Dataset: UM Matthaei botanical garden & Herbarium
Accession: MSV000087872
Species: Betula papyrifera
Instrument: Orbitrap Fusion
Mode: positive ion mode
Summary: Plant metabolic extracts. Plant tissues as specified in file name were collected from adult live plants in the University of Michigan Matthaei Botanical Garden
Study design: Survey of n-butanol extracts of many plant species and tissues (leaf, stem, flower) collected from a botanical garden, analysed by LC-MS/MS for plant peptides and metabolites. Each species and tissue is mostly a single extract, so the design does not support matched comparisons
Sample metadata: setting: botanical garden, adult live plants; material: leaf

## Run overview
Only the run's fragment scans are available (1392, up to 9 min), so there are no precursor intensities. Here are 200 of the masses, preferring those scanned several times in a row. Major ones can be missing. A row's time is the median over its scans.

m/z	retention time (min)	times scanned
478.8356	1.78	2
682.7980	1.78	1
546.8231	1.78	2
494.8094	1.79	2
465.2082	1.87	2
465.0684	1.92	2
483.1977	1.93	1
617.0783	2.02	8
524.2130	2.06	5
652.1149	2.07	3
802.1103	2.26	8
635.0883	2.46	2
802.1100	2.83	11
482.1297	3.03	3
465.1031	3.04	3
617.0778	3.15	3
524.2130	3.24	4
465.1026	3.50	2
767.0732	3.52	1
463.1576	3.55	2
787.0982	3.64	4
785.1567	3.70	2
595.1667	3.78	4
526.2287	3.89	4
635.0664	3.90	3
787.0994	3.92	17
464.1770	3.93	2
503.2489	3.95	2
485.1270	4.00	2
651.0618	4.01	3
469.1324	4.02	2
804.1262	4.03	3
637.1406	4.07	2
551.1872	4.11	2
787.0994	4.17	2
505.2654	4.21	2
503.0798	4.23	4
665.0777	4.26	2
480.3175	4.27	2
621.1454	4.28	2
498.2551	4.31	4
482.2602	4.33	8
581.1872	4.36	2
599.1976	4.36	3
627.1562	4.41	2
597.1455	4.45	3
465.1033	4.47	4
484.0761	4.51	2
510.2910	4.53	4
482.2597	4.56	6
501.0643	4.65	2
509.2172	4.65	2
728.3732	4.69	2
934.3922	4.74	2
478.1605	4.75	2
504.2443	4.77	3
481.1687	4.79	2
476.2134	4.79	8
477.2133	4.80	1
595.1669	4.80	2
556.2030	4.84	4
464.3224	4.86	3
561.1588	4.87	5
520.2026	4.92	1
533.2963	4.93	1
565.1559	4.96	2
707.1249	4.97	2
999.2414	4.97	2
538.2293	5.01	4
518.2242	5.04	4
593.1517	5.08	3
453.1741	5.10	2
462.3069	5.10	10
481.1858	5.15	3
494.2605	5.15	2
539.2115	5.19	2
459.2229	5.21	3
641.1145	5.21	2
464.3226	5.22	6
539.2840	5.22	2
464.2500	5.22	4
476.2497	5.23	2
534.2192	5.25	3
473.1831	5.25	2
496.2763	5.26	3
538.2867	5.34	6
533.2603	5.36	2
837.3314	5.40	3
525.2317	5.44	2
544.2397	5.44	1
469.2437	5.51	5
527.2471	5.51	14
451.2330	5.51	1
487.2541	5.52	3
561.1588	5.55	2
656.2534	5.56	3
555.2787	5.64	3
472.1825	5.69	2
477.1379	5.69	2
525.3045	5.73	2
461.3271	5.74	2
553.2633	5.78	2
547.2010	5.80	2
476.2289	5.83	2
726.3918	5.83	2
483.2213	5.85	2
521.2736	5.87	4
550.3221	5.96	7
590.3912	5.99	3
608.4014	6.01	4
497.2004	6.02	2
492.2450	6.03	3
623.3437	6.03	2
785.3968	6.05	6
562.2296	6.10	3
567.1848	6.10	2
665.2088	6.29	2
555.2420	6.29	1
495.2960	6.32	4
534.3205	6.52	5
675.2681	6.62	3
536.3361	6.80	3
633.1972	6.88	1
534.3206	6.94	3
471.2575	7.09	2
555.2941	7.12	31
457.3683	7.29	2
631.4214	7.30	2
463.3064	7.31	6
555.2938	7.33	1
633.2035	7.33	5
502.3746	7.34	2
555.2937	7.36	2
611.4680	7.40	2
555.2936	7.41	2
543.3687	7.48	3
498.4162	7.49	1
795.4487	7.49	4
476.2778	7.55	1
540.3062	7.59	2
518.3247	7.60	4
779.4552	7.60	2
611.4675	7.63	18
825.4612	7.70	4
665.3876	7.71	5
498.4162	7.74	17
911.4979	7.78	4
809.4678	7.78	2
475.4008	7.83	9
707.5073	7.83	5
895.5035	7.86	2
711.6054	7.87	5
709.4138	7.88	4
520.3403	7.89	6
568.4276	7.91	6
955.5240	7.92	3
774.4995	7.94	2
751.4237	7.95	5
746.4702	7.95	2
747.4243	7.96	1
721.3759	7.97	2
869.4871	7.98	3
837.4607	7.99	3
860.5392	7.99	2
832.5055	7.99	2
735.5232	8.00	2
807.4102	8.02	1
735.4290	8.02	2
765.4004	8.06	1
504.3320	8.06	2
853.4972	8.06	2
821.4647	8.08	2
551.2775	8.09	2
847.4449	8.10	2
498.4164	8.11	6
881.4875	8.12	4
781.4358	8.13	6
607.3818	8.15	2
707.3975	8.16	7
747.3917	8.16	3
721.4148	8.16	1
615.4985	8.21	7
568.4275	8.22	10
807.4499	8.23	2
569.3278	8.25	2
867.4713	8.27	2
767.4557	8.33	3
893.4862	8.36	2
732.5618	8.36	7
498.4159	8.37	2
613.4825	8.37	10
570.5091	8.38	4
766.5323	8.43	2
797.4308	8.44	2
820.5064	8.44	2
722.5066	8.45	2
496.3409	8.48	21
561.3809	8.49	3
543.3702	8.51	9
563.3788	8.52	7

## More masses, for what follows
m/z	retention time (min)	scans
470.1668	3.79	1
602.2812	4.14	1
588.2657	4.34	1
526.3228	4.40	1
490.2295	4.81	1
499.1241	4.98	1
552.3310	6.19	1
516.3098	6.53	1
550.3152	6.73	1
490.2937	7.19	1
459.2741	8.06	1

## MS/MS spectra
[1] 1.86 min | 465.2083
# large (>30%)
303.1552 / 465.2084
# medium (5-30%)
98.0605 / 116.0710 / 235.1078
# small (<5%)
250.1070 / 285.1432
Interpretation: Tentatively COC1=C(NC(CCC(N)=O)COC2OC(CO)C(O)C(O)C2O)CC(O)(CO)CC1=O or a related isomer (C19H32N2O11, [M+H]+). (p = 0.51).
Assigned peaks: 98.0605 C5H8NO+ | 116.0710 C5H10NO2+ | 235.1078 C12H15N2O3+ | 303.1552 C13H23N2O6+ | 465.2084 precursor
Structure candidates for C19H32N2O11 [M+H]+, most likely first: COC1=C(NC(CCC(N)=O)COC2OC(CO)C(O)C(O)C2O)CC(O)(CO)CC1=O: 0.38 | COC1=C(NC(CCC(N)=O)COC2C(CO)OC(O)C(O)C2O)CC(O)(CO)CC1=O: 0.18 | COC1=C(NC(CO)CCC(N)=O)CC(CO)(OC2C(CO)OC(O)C(O)C2O)CC1=O: 0.03 | something else: 0.41

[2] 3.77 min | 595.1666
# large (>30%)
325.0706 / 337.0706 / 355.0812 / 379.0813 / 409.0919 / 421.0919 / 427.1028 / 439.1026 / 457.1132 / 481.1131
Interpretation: C27H30O15, seen as [M+H]+. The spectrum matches Vicenin 2, O=c1cc(-c2ccc(O)cc2)oc2c(C3OC(CO)C(O)C(O)C3O)c(O)c(C3OC(CO)C(O)C(O)C3O)c(O)c12 (MSI level 2). Isomers are not excluded.
Assigned peaks: 427.1028 C22H19O9+ | 457.1132 C23H21O10+ | 481.1131 C25H21O10+

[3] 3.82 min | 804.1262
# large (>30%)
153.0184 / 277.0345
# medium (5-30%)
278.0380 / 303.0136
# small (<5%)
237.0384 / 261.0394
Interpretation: Tentatively O=C(OC1OC2COC(=O)c3cc(O)c(O)c(O)c3-c3c(cc(O)c(O)c3O)C(=O)OC(C2O)C1OC(=O)c1cc(O)c(O)c(O)c1)c1cc(O)c(O)c(O)c1 or a related isomer (C34H26O22, [M+NH4]+). (p = 0.52).
Assigned peaks: 153.0184 C7H5O4+ | 277.0345 C13H9O7+

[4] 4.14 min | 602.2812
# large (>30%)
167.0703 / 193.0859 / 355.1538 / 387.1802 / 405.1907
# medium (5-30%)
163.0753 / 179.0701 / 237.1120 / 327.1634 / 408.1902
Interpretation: Tentatively COc1cc(CC(CO)C(COC2OC(CO)C(O)C(O)C2O)Cc2cc(OC)c(O)c(OC)c2)cc(OC)c1O or a related isomer (C28H40O13, [M+NH4]+).

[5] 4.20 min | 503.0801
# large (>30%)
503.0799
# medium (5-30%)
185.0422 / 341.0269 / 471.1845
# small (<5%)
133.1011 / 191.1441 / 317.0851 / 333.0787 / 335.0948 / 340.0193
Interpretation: Tentatively Myricetin-3-O-galactoside, O=c1c(OC2OC(CO)C(O)C(O)C2O)c(-c2cc(O)c(O)c(O)c2)oc2cc(O)cc(O)c12 or a related isomer (C21H20O13, [M+Na]+). (p = 0.52). Likely class: Flavonoids.
Assigned peaks: 185.0422 C6H10NaO5+ | 340.0193 C15H9NaO8+• | 341.0269 C15H10NaO8+ | 503.0799 precursor
Structure candidates for C21H20O13 [M+Na]+, most likely first: Myricetin-3-O-galactoside, O=c1c(OC2OC(CO)C(O)C(O)C2O)c(-c2cc(O)c(O)c(O)c2)oc2cc(O)cc(O)c12: 0.12 | something else: 0.88

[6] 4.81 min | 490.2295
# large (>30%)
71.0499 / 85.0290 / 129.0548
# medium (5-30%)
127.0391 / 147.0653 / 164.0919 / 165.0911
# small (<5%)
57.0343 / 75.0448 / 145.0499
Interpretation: Tentatively Eugenol rutinoside, C=CCc1ccc(OC2OC(COC3OC(C)C(O)C(O)C3O)C(O)C(O)C2O)c(OC)c1 or a related isomer (C22H32O11, [M+NH4]+). (p = 0.52).
Assigned peaks: 57.0343 C3H5O+ | 71.0499 C4H7O+ | 75.0448 C3H7O2+ | 85.0290 C4H5O2+ | 127.0391 C6H7O3+ | 129.0548 C6H9O3+ | 145.0499 C6H9O4+ | 147.0653 C6H11O4+ | 164.0919 C6H14NO4+ | 165.0911 C10H13O2+
Structure candidates for C22H32O11 [M+NH4]+, most likely first: Eugenol rutinoside, C=CCc1ccc(OC2OC(COC3OC(C)C(O)C(O)C3O)C(O)C(O)C2O)c(OC)c1: 0.35 | something else: 0.65

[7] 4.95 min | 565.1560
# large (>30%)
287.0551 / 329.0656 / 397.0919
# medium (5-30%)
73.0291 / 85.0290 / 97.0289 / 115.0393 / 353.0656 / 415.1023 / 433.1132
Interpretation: Tentatively CC1OC(OC2C(Oc3c(-c4ccc(O)cc4)oc4cc(O)cc(O)c4c3=O)OCC(O)C2O)C(O)C(O)C1O or a related isomer (C26H28O14, [M+H]+). (p = 0.52).
Assigned peaks: 73.0291 C3H5O2+ | 85.0290 C4H5O2+ | 97.0289 C5H5O2+ | 115.0393 C5H7O3+ | 287.0551 C15H11O6+ | 397.0919 C21H17O8+ | 433.1132 C21H21O10+

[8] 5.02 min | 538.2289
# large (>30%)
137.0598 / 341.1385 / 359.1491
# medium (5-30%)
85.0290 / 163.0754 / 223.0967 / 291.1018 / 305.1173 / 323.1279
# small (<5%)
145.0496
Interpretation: Tentatively Matairesinoside, COc1cc(CC2COC(=O)C2Cc2ccc(OC3OC(CO)C(O)C(O)C3O)c(OC)c2)ccc1O or a related isomer (C26H32O11, [M+NH4]+). (p = 0.53). Likely class: Lignan glycosides.
Assigned peaks: 85.0290 C4H5O2+ | 137.0598 C8H9O2+ | 145.0496 C6H9O4+ | 163.0754 C10H11O2+ | 223.0967 C12H15O4+ | 291.1018 C19H15O3+ | 341.1385 C20H21O5+ | 359.1491 C20H23O6+

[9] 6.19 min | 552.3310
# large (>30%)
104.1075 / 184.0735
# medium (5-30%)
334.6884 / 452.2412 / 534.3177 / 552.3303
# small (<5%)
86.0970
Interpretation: Tentatively the lipid LPC 18:2;O2 (C26H50NO9P, [M+H]+). (p = 0.90).
Assigned peaks: 86.0970 C5H12N+ | 104.1075 C5H14NO+ | 184.0735 C5H15NO4P+ | 452.2412 C20H39NO8P+ | 552.3303 precursor

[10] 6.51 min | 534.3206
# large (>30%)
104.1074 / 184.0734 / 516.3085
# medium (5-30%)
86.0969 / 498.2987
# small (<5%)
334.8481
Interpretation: Probably PC 18:2, C26H48NO8P, as [M+H]+. (p = 0.88).
Assigned peaks: 86.0969 C5H12N+ | 104.1074 C5H14NO+ | 184.0734 C5H15NO4P+ | 498.2987 C26H45NO6P+

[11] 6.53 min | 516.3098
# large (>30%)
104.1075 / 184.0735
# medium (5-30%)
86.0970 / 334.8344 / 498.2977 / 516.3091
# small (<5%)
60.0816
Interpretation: Elutes with scan 10, and the two masses fit one molecule, C26H48NO8P, as [M+H]+ there and [M+H-H2O]+ here. Without that clue: LPC 18:4, C26H46NO7P, [M+H]+; lysophosphatidylcholine by its class-specific fragments.
Assigned peaks: 86.0970 C5H12N+ | 104.1075 C5H14NO+ | 184.0735 C5H15NO4P+ | 516.3091 precursor

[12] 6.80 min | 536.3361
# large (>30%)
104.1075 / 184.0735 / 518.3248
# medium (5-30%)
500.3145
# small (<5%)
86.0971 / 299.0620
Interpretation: Tentatively the lipid LPC 18:2;O (C26H50NO8P, [M+H]+). (p = 0.94).
Assigned peaks: 86.0971 C5H12N+ | 104.1075 C5H14NO+ | 184.0735 C5H15NO4P+ | 500.3145 C26H47NO6P+ | 518.3248 C26H49NO7P+

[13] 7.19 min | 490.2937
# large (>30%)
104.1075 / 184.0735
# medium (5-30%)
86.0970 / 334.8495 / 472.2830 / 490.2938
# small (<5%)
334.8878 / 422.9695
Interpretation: Lipid: LPC 16:3 (C24H44NO7P, [M+H]+).
Assigned peaks: 86.0970 C5H12N+ | 104.1075 C5H14NO+ | 184.0735 C5H15NO4P+ | 472.2830 C24H43NO6P+ | 490.2938 precursor

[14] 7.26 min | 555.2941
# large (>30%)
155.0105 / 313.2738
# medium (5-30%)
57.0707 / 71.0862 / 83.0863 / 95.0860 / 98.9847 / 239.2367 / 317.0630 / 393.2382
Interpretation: Probably LPI 16:0, C25H49O12P, as [M+H-H2O]+. (p = 0.72).
Assigned peaks: 57.0707 C4H9+ | 71.0862 C5H11+ | 83.0863 C6H11+ | 95.0860 C7H11+ | 98.9847 H4O4P+ | 155.0105 C3H8O5P+ | 313.2738 C19H37O3+

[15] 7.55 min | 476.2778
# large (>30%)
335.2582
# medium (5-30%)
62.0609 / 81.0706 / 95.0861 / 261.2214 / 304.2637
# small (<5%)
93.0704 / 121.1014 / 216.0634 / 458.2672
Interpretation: Lipid: LPE 18:3 (C23H42NO7P, [M+H]+).
Assigned peaks: 62.0609 C2H8NO+ | 81.0706 C6H9+ | 95.0861 C7H11+ | 216.0634 C5H15NO6P+ | 261.2214 C18H29O+ | 304.2637 C20H34NO+ | 335.2582 C21H35O3+ | 458.2672 C23H41NO6P+

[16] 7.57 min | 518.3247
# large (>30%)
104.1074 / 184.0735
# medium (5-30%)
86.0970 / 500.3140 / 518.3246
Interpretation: [M+H]+ of LPC 18:3, C26H48NO7P (rule-based lipid annotation). The chain is known only by its carbons and double bonds.
Assigned peaks: 86.0970 C5H12N+ | 104.1074 C5H14NO+ | 184.0735 C5H15NO4P+ | 500.3140 C26H47NO6P+ | 518.3246 precursor

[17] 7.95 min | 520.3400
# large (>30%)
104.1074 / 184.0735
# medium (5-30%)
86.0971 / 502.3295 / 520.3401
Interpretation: Level 3: LPC 18:2 | C26H50NO7P | [M+H]+.
Assigned peaks: 86.0971 C5H12N+ | 104.1074 C5H14NO+ | 184.0735 C5H15NO4P+ | 502.3295 C26H49NO6P+ | 520.3401 precursor

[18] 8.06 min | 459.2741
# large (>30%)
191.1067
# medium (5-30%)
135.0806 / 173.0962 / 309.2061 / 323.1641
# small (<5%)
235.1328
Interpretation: [M+H]+ of C27H38O6, probably CCCCOCCOCC(O)COc1ccc(C(C)(C)c2ccc(OCC3CO3)cc2)cc1. (p = 0.70).
Assigned peaks: 135.0806 C9H11O+ | 173.0962 C12H13O+ | 191.1067 C12H15O2+ (piece *C(C)(C)c1ccc(OCC2CO2)cc1) | 309.2061 C18H29O4+ (piece *C(C)(C)c1ccc(OCC(O)COCCOCCCC)cc1)
Structure candidates for C27H38O6 [M+H]+, most likely first: CCCCOCCOCC(O)COc1ccc(C(C)(C)c2ccc(OCC3CO3)cc2)cc1: 0.70 | something else: 0.30

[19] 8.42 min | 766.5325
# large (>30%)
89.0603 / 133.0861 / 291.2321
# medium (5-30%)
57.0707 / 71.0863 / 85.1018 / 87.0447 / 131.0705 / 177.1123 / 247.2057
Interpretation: Tentatively CCCCCCCCCc1ccc(OCCOCCOCCOCCOCCOCCOCCOCCOCCOCCOCCOCCO)cc1 or a related isomer (C39H72O13, [M+NH4]+). (p = 0.52).
Assigned peaks: 57.0707 C4H9+ | 71.0863 C5H11+ | 85.1018 C6H13+ | 87.0447 C4H7O2+ | 89.0603 C4H9O2+ | 131.0705 C6H11O3+ | 133.0861 C6H13O3+ | 177.1123 C8H17O4+ | 247.2057 C17H27O+ | 291.2321 C19H31O2+
Structure candidates for C39H72O13 [M+NH4]+, most likely first: CCCCCCCCCc1ccc(OCCOCCOCCOCCOCCOCCOCCOCCOCCOCCOCCOCCO)cc1: 0.33 | CCCCCCC(C)(C)c1ccc(OCCOCCOCCOCCOCCOCCOCCOCCOCCOCCOCCOCCO)cc1: 0.04 | something else: 0.63

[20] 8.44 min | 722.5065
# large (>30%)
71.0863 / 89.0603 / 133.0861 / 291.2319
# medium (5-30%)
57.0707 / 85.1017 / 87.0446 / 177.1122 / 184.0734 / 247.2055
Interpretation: Tentatively CCCCCCCCCc1ccc(OCCOCCOCCOCCOCCOCCOCCOCCOCCOCCOCCO)cc1 or a related isomer (C37H68O12, [M+NH4]+). (p = 0.52).
Assigned peaks: 57.0707 C4H9+ | 71.0863 C5H11+ | 85.1017 C6H13+ | 87.0446 C4H7O2+ | 89.0603 C4H9O2+ | 133.0861 C6H13O3+ | 177.1122 C8H17O4+ | 247.2055 C17H27O+ | 291.2319 C19H31O2+
Structure candidates for C37H68O12 [M+NH4]+, most likely first: CCCCCCCCCc1ccc(OCCOCCOCCOCCOCCOCCOCCOCCOCCOCCOCCO)cc1: 0.37 | CCCCCCC(C)(C)c1ccc(OCCOCCOCCOCCOCCOCCOCCOCCOCCOCCOCCO)cc1: 0.11 | CCC(C)CCC(CC)c1ccc(OCCOCCOCCOCCOCCOCCOCCOCCOCCOCCOCCO)cc1: 0.06 | something else: 0.46

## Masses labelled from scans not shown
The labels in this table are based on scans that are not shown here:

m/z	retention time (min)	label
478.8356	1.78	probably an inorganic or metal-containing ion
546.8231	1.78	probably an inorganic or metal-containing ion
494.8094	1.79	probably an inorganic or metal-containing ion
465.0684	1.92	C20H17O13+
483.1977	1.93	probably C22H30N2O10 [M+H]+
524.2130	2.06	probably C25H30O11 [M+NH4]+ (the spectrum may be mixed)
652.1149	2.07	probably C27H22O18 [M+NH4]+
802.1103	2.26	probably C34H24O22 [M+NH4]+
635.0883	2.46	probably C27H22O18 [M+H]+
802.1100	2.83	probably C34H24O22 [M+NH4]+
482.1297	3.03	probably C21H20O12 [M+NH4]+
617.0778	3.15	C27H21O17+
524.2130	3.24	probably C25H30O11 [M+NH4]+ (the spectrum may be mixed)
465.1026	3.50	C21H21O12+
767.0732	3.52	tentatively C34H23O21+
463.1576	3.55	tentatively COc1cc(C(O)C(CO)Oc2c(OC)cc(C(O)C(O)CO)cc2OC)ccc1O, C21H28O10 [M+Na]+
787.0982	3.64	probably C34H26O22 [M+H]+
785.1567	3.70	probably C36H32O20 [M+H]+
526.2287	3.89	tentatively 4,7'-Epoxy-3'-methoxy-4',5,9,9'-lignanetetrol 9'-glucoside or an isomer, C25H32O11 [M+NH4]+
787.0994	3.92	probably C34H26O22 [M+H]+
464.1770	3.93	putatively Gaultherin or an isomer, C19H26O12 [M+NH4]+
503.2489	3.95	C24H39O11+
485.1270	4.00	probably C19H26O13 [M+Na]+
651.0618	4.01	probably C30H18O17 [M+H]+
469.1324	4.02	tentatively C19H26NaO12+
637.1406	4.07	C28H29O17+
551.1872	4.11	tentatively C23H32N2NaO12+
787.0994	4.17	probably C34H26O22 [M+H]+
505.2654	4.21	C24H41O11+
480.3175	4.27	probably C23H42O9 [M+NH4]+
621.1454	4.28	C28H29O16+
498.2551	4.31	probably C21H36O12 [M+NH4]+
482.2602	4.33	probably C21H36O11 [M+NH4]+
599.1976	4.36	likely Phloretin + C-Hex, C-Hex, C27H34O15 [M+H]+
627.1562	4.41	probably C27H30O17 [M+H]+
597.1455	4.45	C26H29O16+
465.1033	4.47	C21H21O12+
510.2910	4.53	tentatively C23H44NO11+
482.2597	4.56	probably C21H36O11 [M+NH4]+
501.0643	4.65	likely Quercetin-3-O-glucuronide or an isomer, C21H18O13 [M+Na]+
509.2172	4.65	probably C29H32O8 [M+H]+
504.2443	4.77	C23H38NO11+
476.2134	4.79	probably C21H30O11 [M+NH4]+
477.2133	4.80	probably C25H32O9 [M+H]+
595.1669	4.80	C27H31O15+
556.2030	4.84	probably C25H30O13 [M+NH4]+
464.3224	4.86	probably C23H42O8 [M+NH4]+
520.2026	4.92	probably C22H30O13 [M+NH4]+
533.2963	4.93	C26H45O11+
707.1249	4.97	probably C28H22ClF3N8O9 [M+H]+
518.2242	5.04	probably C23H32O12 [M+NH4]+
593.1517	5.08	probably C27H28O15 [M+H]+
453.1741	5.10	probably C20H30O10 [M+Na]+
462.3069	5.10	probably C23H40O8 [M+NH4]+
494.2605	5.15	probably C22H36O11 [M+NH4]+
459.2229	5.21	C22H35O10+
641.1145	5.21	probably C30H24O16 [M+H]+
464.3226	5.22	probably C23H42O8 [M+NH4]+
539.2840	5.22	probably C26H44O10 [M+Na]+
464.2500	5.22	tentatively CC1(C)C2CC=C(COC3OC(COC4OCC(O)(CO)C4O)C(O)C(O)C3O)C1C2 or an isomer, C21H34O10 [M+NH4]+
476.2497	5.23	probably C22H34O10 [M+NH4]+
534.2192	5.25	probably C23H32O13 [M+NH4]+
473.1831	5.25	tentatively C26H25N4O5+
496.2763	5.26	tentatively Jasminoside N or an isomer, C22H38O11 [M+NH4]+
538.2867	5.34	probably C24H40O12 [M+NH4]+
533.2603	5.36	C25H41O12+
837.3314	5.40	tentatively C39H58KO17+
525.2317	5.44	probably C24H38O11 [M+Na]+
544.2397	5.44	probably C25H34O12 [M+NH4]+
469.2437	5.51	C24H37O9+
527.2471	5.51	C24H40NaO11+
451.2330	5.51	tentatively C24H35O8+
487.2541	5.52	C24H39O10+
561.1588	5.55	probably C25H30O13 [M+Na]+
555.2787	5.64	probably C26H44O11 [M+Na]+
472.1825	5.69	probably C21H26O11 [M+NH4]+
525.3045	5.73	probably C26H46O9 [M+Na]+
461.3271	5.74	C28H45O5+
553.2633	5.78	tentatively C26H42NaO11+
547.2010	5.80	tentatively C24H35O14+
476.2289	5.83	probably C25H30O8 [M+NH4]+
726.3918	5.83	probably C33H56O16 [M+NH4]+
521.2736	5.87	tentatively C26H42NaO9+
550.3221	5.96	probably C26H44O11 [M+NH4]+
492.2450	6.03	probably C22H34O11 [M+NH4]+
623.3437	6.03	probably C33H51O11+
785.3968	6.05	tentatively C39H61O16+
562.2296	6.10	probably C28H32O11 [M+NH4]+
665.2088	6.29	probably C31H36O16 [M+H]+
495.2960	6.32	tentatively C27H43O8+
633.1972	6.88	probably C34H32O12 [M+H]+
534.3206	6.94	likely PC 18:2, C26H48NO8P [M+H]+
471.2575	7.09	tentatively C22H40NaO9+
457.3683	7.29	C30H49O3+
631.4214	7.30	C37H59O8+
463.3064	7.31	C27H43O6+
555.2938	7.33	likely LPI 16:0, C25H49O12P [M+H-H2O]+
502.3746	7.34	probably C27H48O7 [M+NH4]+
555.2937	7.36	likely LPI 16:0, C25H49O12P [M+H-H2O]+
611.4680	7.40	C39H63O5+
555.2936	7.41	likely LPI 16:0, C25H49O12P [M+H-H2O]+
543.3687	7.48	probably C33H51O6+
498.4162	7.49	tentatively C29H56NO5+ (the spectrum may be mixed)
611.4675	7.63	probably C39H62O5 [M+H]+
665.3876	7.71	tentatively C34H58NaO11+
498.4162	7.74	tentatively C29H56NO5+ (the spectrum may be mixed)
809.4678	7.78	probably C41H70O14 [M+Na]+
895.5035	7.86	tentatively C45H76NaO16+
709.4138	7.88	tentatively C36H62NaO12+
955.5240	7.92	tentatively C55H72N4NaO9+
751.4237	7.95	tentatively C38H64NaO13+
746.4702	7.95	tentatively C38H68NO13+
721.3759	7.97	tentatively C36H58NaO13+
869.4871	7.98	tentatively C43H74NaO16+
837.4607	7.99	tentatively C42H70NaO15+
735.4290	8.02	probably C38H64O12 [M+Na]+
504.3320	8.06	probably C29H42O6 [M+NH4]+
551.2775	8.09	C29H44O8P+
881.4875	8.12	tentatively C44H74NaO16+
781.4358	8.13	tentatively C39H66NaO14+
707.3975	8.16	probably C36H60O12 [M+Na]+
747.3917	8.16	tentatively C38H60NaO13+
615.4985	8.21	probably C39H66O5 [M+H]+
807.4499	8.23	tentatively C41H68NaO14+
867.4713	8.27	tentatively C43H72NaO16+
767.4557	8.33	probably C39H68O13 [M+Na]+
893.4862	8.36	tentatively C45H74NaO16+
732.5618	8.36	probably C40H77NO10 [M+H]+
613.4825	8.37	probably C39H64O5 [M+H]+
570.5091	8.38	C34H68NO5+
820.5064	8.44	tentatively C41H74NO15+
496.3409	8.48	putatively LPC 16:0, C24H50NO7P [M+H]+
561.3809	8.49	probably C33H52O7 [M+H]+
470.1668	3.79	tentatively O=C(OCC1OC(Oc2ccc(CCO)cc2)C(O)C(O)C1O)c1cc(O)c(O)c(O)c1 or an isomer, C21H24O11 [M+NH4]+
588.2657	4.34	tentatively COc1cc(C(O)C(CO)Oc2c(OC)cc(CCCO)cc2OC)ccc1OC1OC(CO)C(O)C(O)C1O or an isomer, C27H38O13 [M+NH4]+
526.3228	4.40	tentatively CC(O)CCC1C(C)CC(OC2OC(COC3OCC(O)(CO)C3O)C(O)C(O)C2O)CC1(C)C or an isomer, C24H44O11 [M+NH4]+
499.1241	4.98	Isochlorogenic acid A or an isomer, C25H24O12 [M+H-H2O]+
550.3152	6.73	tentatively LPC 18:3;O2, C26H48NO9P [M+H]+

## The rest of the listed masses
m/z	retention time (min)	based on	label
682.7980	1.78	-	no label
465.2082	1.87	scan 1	tentatively COC1=C(NC(CCC(N)=O)COC2OC(CO)C(O)C(O)C2O)CC(O)(CO)CC1=O or an isomer, C19H32N2O11 [M+H]+
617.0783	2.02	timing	probably [M+H-H2O]+ of the molecule that gives 652.1149 (C27H22O18)
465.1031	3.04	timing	probably [M+H]+ of the molecule that gives 482.1297 (C21H20O12)
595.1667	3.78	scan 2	putatively Vicenin 2, C27H30O15 [M+H]+
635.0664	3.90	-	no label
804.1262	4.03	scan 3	tentatively O=C(OC1OC2COC(=O)c3cc(O)c(O)c(O)c3-c3c(cc(O)c(O)c3O)C(=O)OC(C2O)C1OC(=O)c1cc(O)c(O)c(O)c1)c1cc(O)c(O)c(O)c1 or an isomer, C34H26O22 [M+NH4]+
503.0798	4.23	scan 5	tentatively Myricetin-3-O-galactoside or an isomer, C21H20O13 [M+Na]+
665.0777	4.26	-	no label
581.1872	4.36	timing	probably [M+H-H2O]+ of the molecule that gives 599.1976 (likely Phloretin + C-Hex, C-Hex)
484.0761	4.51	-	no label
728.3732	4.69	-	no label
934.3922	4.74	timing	probably [2M+NH4]+ of the molecule that gives 476.2134 (C21H30O11)
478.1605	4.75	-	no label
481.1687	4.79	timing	probably [M+Na]+ of the molecule that gives 476.2134 (C21H30O11)
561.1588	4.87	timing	probably [M+Na]+ of the molecule that gives 556.2030 (C25H30O13)
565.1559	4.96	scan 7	tentatively CC1OC(OC2C(Oc3c(-c4ccc(O)cc4)oc4cc(O)cc(O)c4c3=O)OCC(O)C2O)C(O)C(O)C1O or an isomer, C26H28O14 [M+H]+
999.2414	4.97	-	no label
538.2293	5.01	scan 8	tentatively Matairesinoside or an isomer, C26H32O11 [M+NH4]+
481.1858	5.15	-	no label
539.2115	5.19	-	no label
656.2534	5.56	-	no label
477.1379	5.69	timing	probably [M+Na]+ of the molecule that gives 472.1825 (C21H26O11)
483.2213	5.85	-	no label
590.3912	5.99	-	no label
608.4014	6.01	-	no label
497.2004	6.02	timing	probably [M+Na]+ of the molecule that gives 492.2450 (C22H34O11)
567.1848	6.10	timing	probably [M+Na]+ of the molecule that gives 562.2296 (C28H32O11)
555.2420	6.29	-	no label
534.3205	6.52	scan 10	likely PC 18:2, C26H48NO8P [M+H]+
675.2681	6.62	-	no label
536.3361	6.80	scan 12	tentatively LPC 18:2;O, C26H50NO8P [M+H]+
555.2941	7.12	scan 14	likely LPI 16:0, C25H49O12P [M+H-H2O]+
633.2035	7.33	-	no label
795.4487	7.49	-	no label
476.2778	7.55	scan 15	LPE 18:3, C23H42NO7P [M+H]+
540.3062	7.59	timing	probably [M+Na]+ of the molecule that gives 518.3247 (LPC 18:3)
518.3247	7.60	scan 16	LPC 18:3, C26H48NO7P [M+H]+
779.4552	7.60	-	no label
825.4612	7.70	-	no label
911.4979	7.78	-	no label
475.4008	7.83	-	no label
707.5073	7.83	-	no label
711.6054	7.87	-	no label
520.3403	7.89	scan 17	LPC 18:2, C26H50NO7P [M+H]+
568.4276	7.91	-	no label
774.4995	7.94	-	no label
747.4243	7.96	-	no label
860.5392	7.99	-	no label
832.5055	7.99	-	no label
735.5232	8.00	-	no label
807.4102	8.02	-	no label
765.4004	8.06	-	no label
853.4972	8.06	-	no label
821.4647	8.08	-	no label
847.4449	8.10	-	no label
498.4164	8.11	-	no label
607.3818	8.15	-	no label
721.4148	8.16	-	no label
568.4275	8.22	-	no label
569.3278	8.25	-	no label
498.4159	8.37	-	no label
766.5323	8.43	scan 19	tentatively CCCCCCCCCc1ccc(OCCOCCOCCOCCOCCOCCOCCOCCOCCOCCOCCOCCO)cc1 or an isomer, C39H72O13 [M+NH4]+, usually a lab contaminant
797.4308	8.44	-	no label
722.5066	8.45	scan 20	tentatively CCCCCCCCCc1ccc(OCCOCCOCCOCCOCCOCCOCCOCCOCCOCCOCCO)cc1 or an isomer, C37H68O12 [M+NH4]+, usually a lab contaminant
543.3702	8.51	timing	probably [M+H-H2O]+ of the molecule that gives 561.3809 (C33H52O7)
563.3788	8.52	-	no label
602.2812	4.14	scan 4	tentatively COc1cc(CC(CO)C(COC2OC(CO)C(O)C(O)C2O)Cc2cc(OC)c(O)c(OC)c2)cc(OC)c1O or an isomer, C28H40O13 [M+NH4]+
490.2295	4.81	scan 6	tentatively Eugenol rutinoside or an isomer, C22H32O11 [M+NH4]+
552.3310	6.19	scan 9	tentatively LPC 18:2;O2, C26H50NO9P [M+H]+
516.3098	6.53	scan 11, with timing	LPC 18:4, C26H46NO7P [M+H]+, though it may just be [M+H-H2O]+ of the molecule that gives 534.3205 (likely PC 18:2)
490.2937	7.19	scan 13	LPC 16:3, C24H44NO7P [M+H]+
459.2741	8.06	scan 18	likely CCCCOCCOCC(O)COc1ccc(C(C)(C)c2ccc(OCC3CO3)cc2)cc1, C27H38O6 [M+H]+, usually a lab contaminant

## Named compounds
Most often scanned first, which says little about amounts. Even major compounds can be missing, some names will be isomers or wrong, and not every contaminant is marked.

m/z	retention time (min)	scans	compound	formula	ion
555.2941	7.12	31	likely LPI 16:0	C25H49O12P	[M+H-H2O]+
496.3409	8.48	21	putatively LPC 16:0	C24H50NO7P	[M+H]+
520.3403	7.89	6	LPC 18:2	C26H50NO7P	[M+H]+
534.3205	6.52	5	likely PC 18:2	C26H48NO8P	[M+H]+
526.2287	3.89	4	tentatively 4,7'-Epoxy-3'-methoxy-4',5,9,9'-lignanetetrol 9'-glucoside or an isomer	C25H32O11	[M+NH4]+
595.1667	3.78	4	putatively Vicenin 2	C27H30O15	[M+H]+
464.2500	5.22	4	tentatively CC1(C)C2CC=C(COC3OC(COC4OCC(O)(CO)C4O)C(O)C(O)C3O)C1C2 or an isomer	C21H34O10	[M+NH4]+
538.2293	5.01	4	tentatively Matairesinoside or an isomer	C26H32O11	[M+NH4]+
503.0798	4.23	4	tentatively Myricetin-3-O-galactoside or an isomer	C21H20O13	[M+Na]+
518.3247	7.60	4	LPC 18:3	C26H48NO7P	[M+H]+
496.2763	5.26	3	tentatively Jasminoside N or an isomer	C22H38O11	[M+NH4]+
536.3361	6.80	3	tentatively LPC 18:2;O	C26H50NO8P	[M+H]+
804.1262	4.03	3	tentatively O=C(OC1OC2COC(=O)c3cc(O)c(O)c(O)c3-c3c(cc(O)c(O)c3O)C(=O)OC(C2O)C1OC(=O)c1cc(O)c(O)c(O)c1)c1cc(O)c(O)c(O)c1 or an isomer	C34H26O22	[M+NH4]+
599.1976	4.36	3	likely Phloretin + C-Hex, C-Hex	C27H34O15	[M+H]+
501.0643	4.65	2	likely Quercetin-3-O-glucuronide or an isomer	C21H18O13	[M+Na]+
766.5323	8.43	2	tentatively CCCCCCCCCc1ccc(OCCOCCOCCOCCOCCOCCOCCOCCOCCOCCOCCOCCO)cc1 or an isomer, usually a lab contaminant	C39H72O13	[M+NH4]+
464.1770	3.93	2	putatively Gaultherin or an isomer	C19H26O12	[M+NH4]+
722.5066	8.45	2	tentatively CCCCCCCCCc1ccc(OCCOCCOCCOCCOCCOCCOCCOCCOCCOCCOCCO)cc1 or an isomer, usually a lab contaminant	C37H68O12	[M+NH4]+
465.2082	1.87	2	tentatively COC1=C(NC(CCC(N)=O)COC2OC(CO)C(O)C(O)C2O)CC(O)(CO)CC1=O or an isomer	C19H32N2O11	[M+H]+
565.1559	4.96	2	tentatively CC1OC(OC2C(Oc3c(-c4ccc(O)cc4)oc4cc(O)cc(O)c4c3=O)OCC(O)C2O)C(O)C(O)C1O or an isomer	C26H28O14	[M+H]+
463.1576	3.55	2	tentatively COc1cc(C(O)C(CO)Oc2c(OC)cc(C(O)C(O)CO)cc2OC)ccc1O	C21H28O10	[M+Na]+
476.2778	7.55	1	LPE 18:3	C23H42NO7P	[M+H]+
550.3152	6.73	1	tentatively LPC 18:3;O2	C26H48NO9P	[M+H]+
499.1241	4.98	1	Isochlorogenic acid A or an isomer	C25H24O12	[M+H-H2O]+
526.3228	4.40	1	tentatively CC(O)CCC1C(C)CC(OC2OC(COC3OCC(O)(CO)C3O)C(O)C(O)C2O)CC1(C)C or an isomer	C24H44O11	[M+NH4]+
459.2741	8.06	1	likely CCCCOCCOCC(O)COc1ccc(C(C)(C)c2ccc(OCC3CO3)cc2)cc1, usually a lab contaminant	C27H38O6	[M+H]+
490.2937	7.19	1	LPC 16:3	C24H44NO7P	[M+H]+
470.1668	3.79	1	tentatively O=C(OCC1OC(Oc2ccc(CCO)cc2)C(O)C(O)C1O)c1cc(O)c(O)c(O)c1 or an isomer	C21H24O11	[M+NH4]+
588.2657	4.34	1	tentatively COc1cc(C(O)C(CO)Oc2c(OC)cc(CCCO)cc2OC)ccc1OC1OC(CO)C(O)C(O)C1O or an isomer	C27H38O13	[M+NH4]+
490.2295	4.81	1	tentatively Eugenol rutinoside or an isomer	C22H32O11	[M+NH4]+
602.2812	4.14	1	tentatively COc1cc(CC(CO)C(COC2OC(CO)C(O)C(O)C2O)Cc2cc(OC)c(O)c(OC)c2)cc(OC)c1O or an isomer	C28H40O13	[M+NH4]+
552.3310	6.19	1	tentatively LPC 18:2;O2	C26H50NO9P	[M+H]+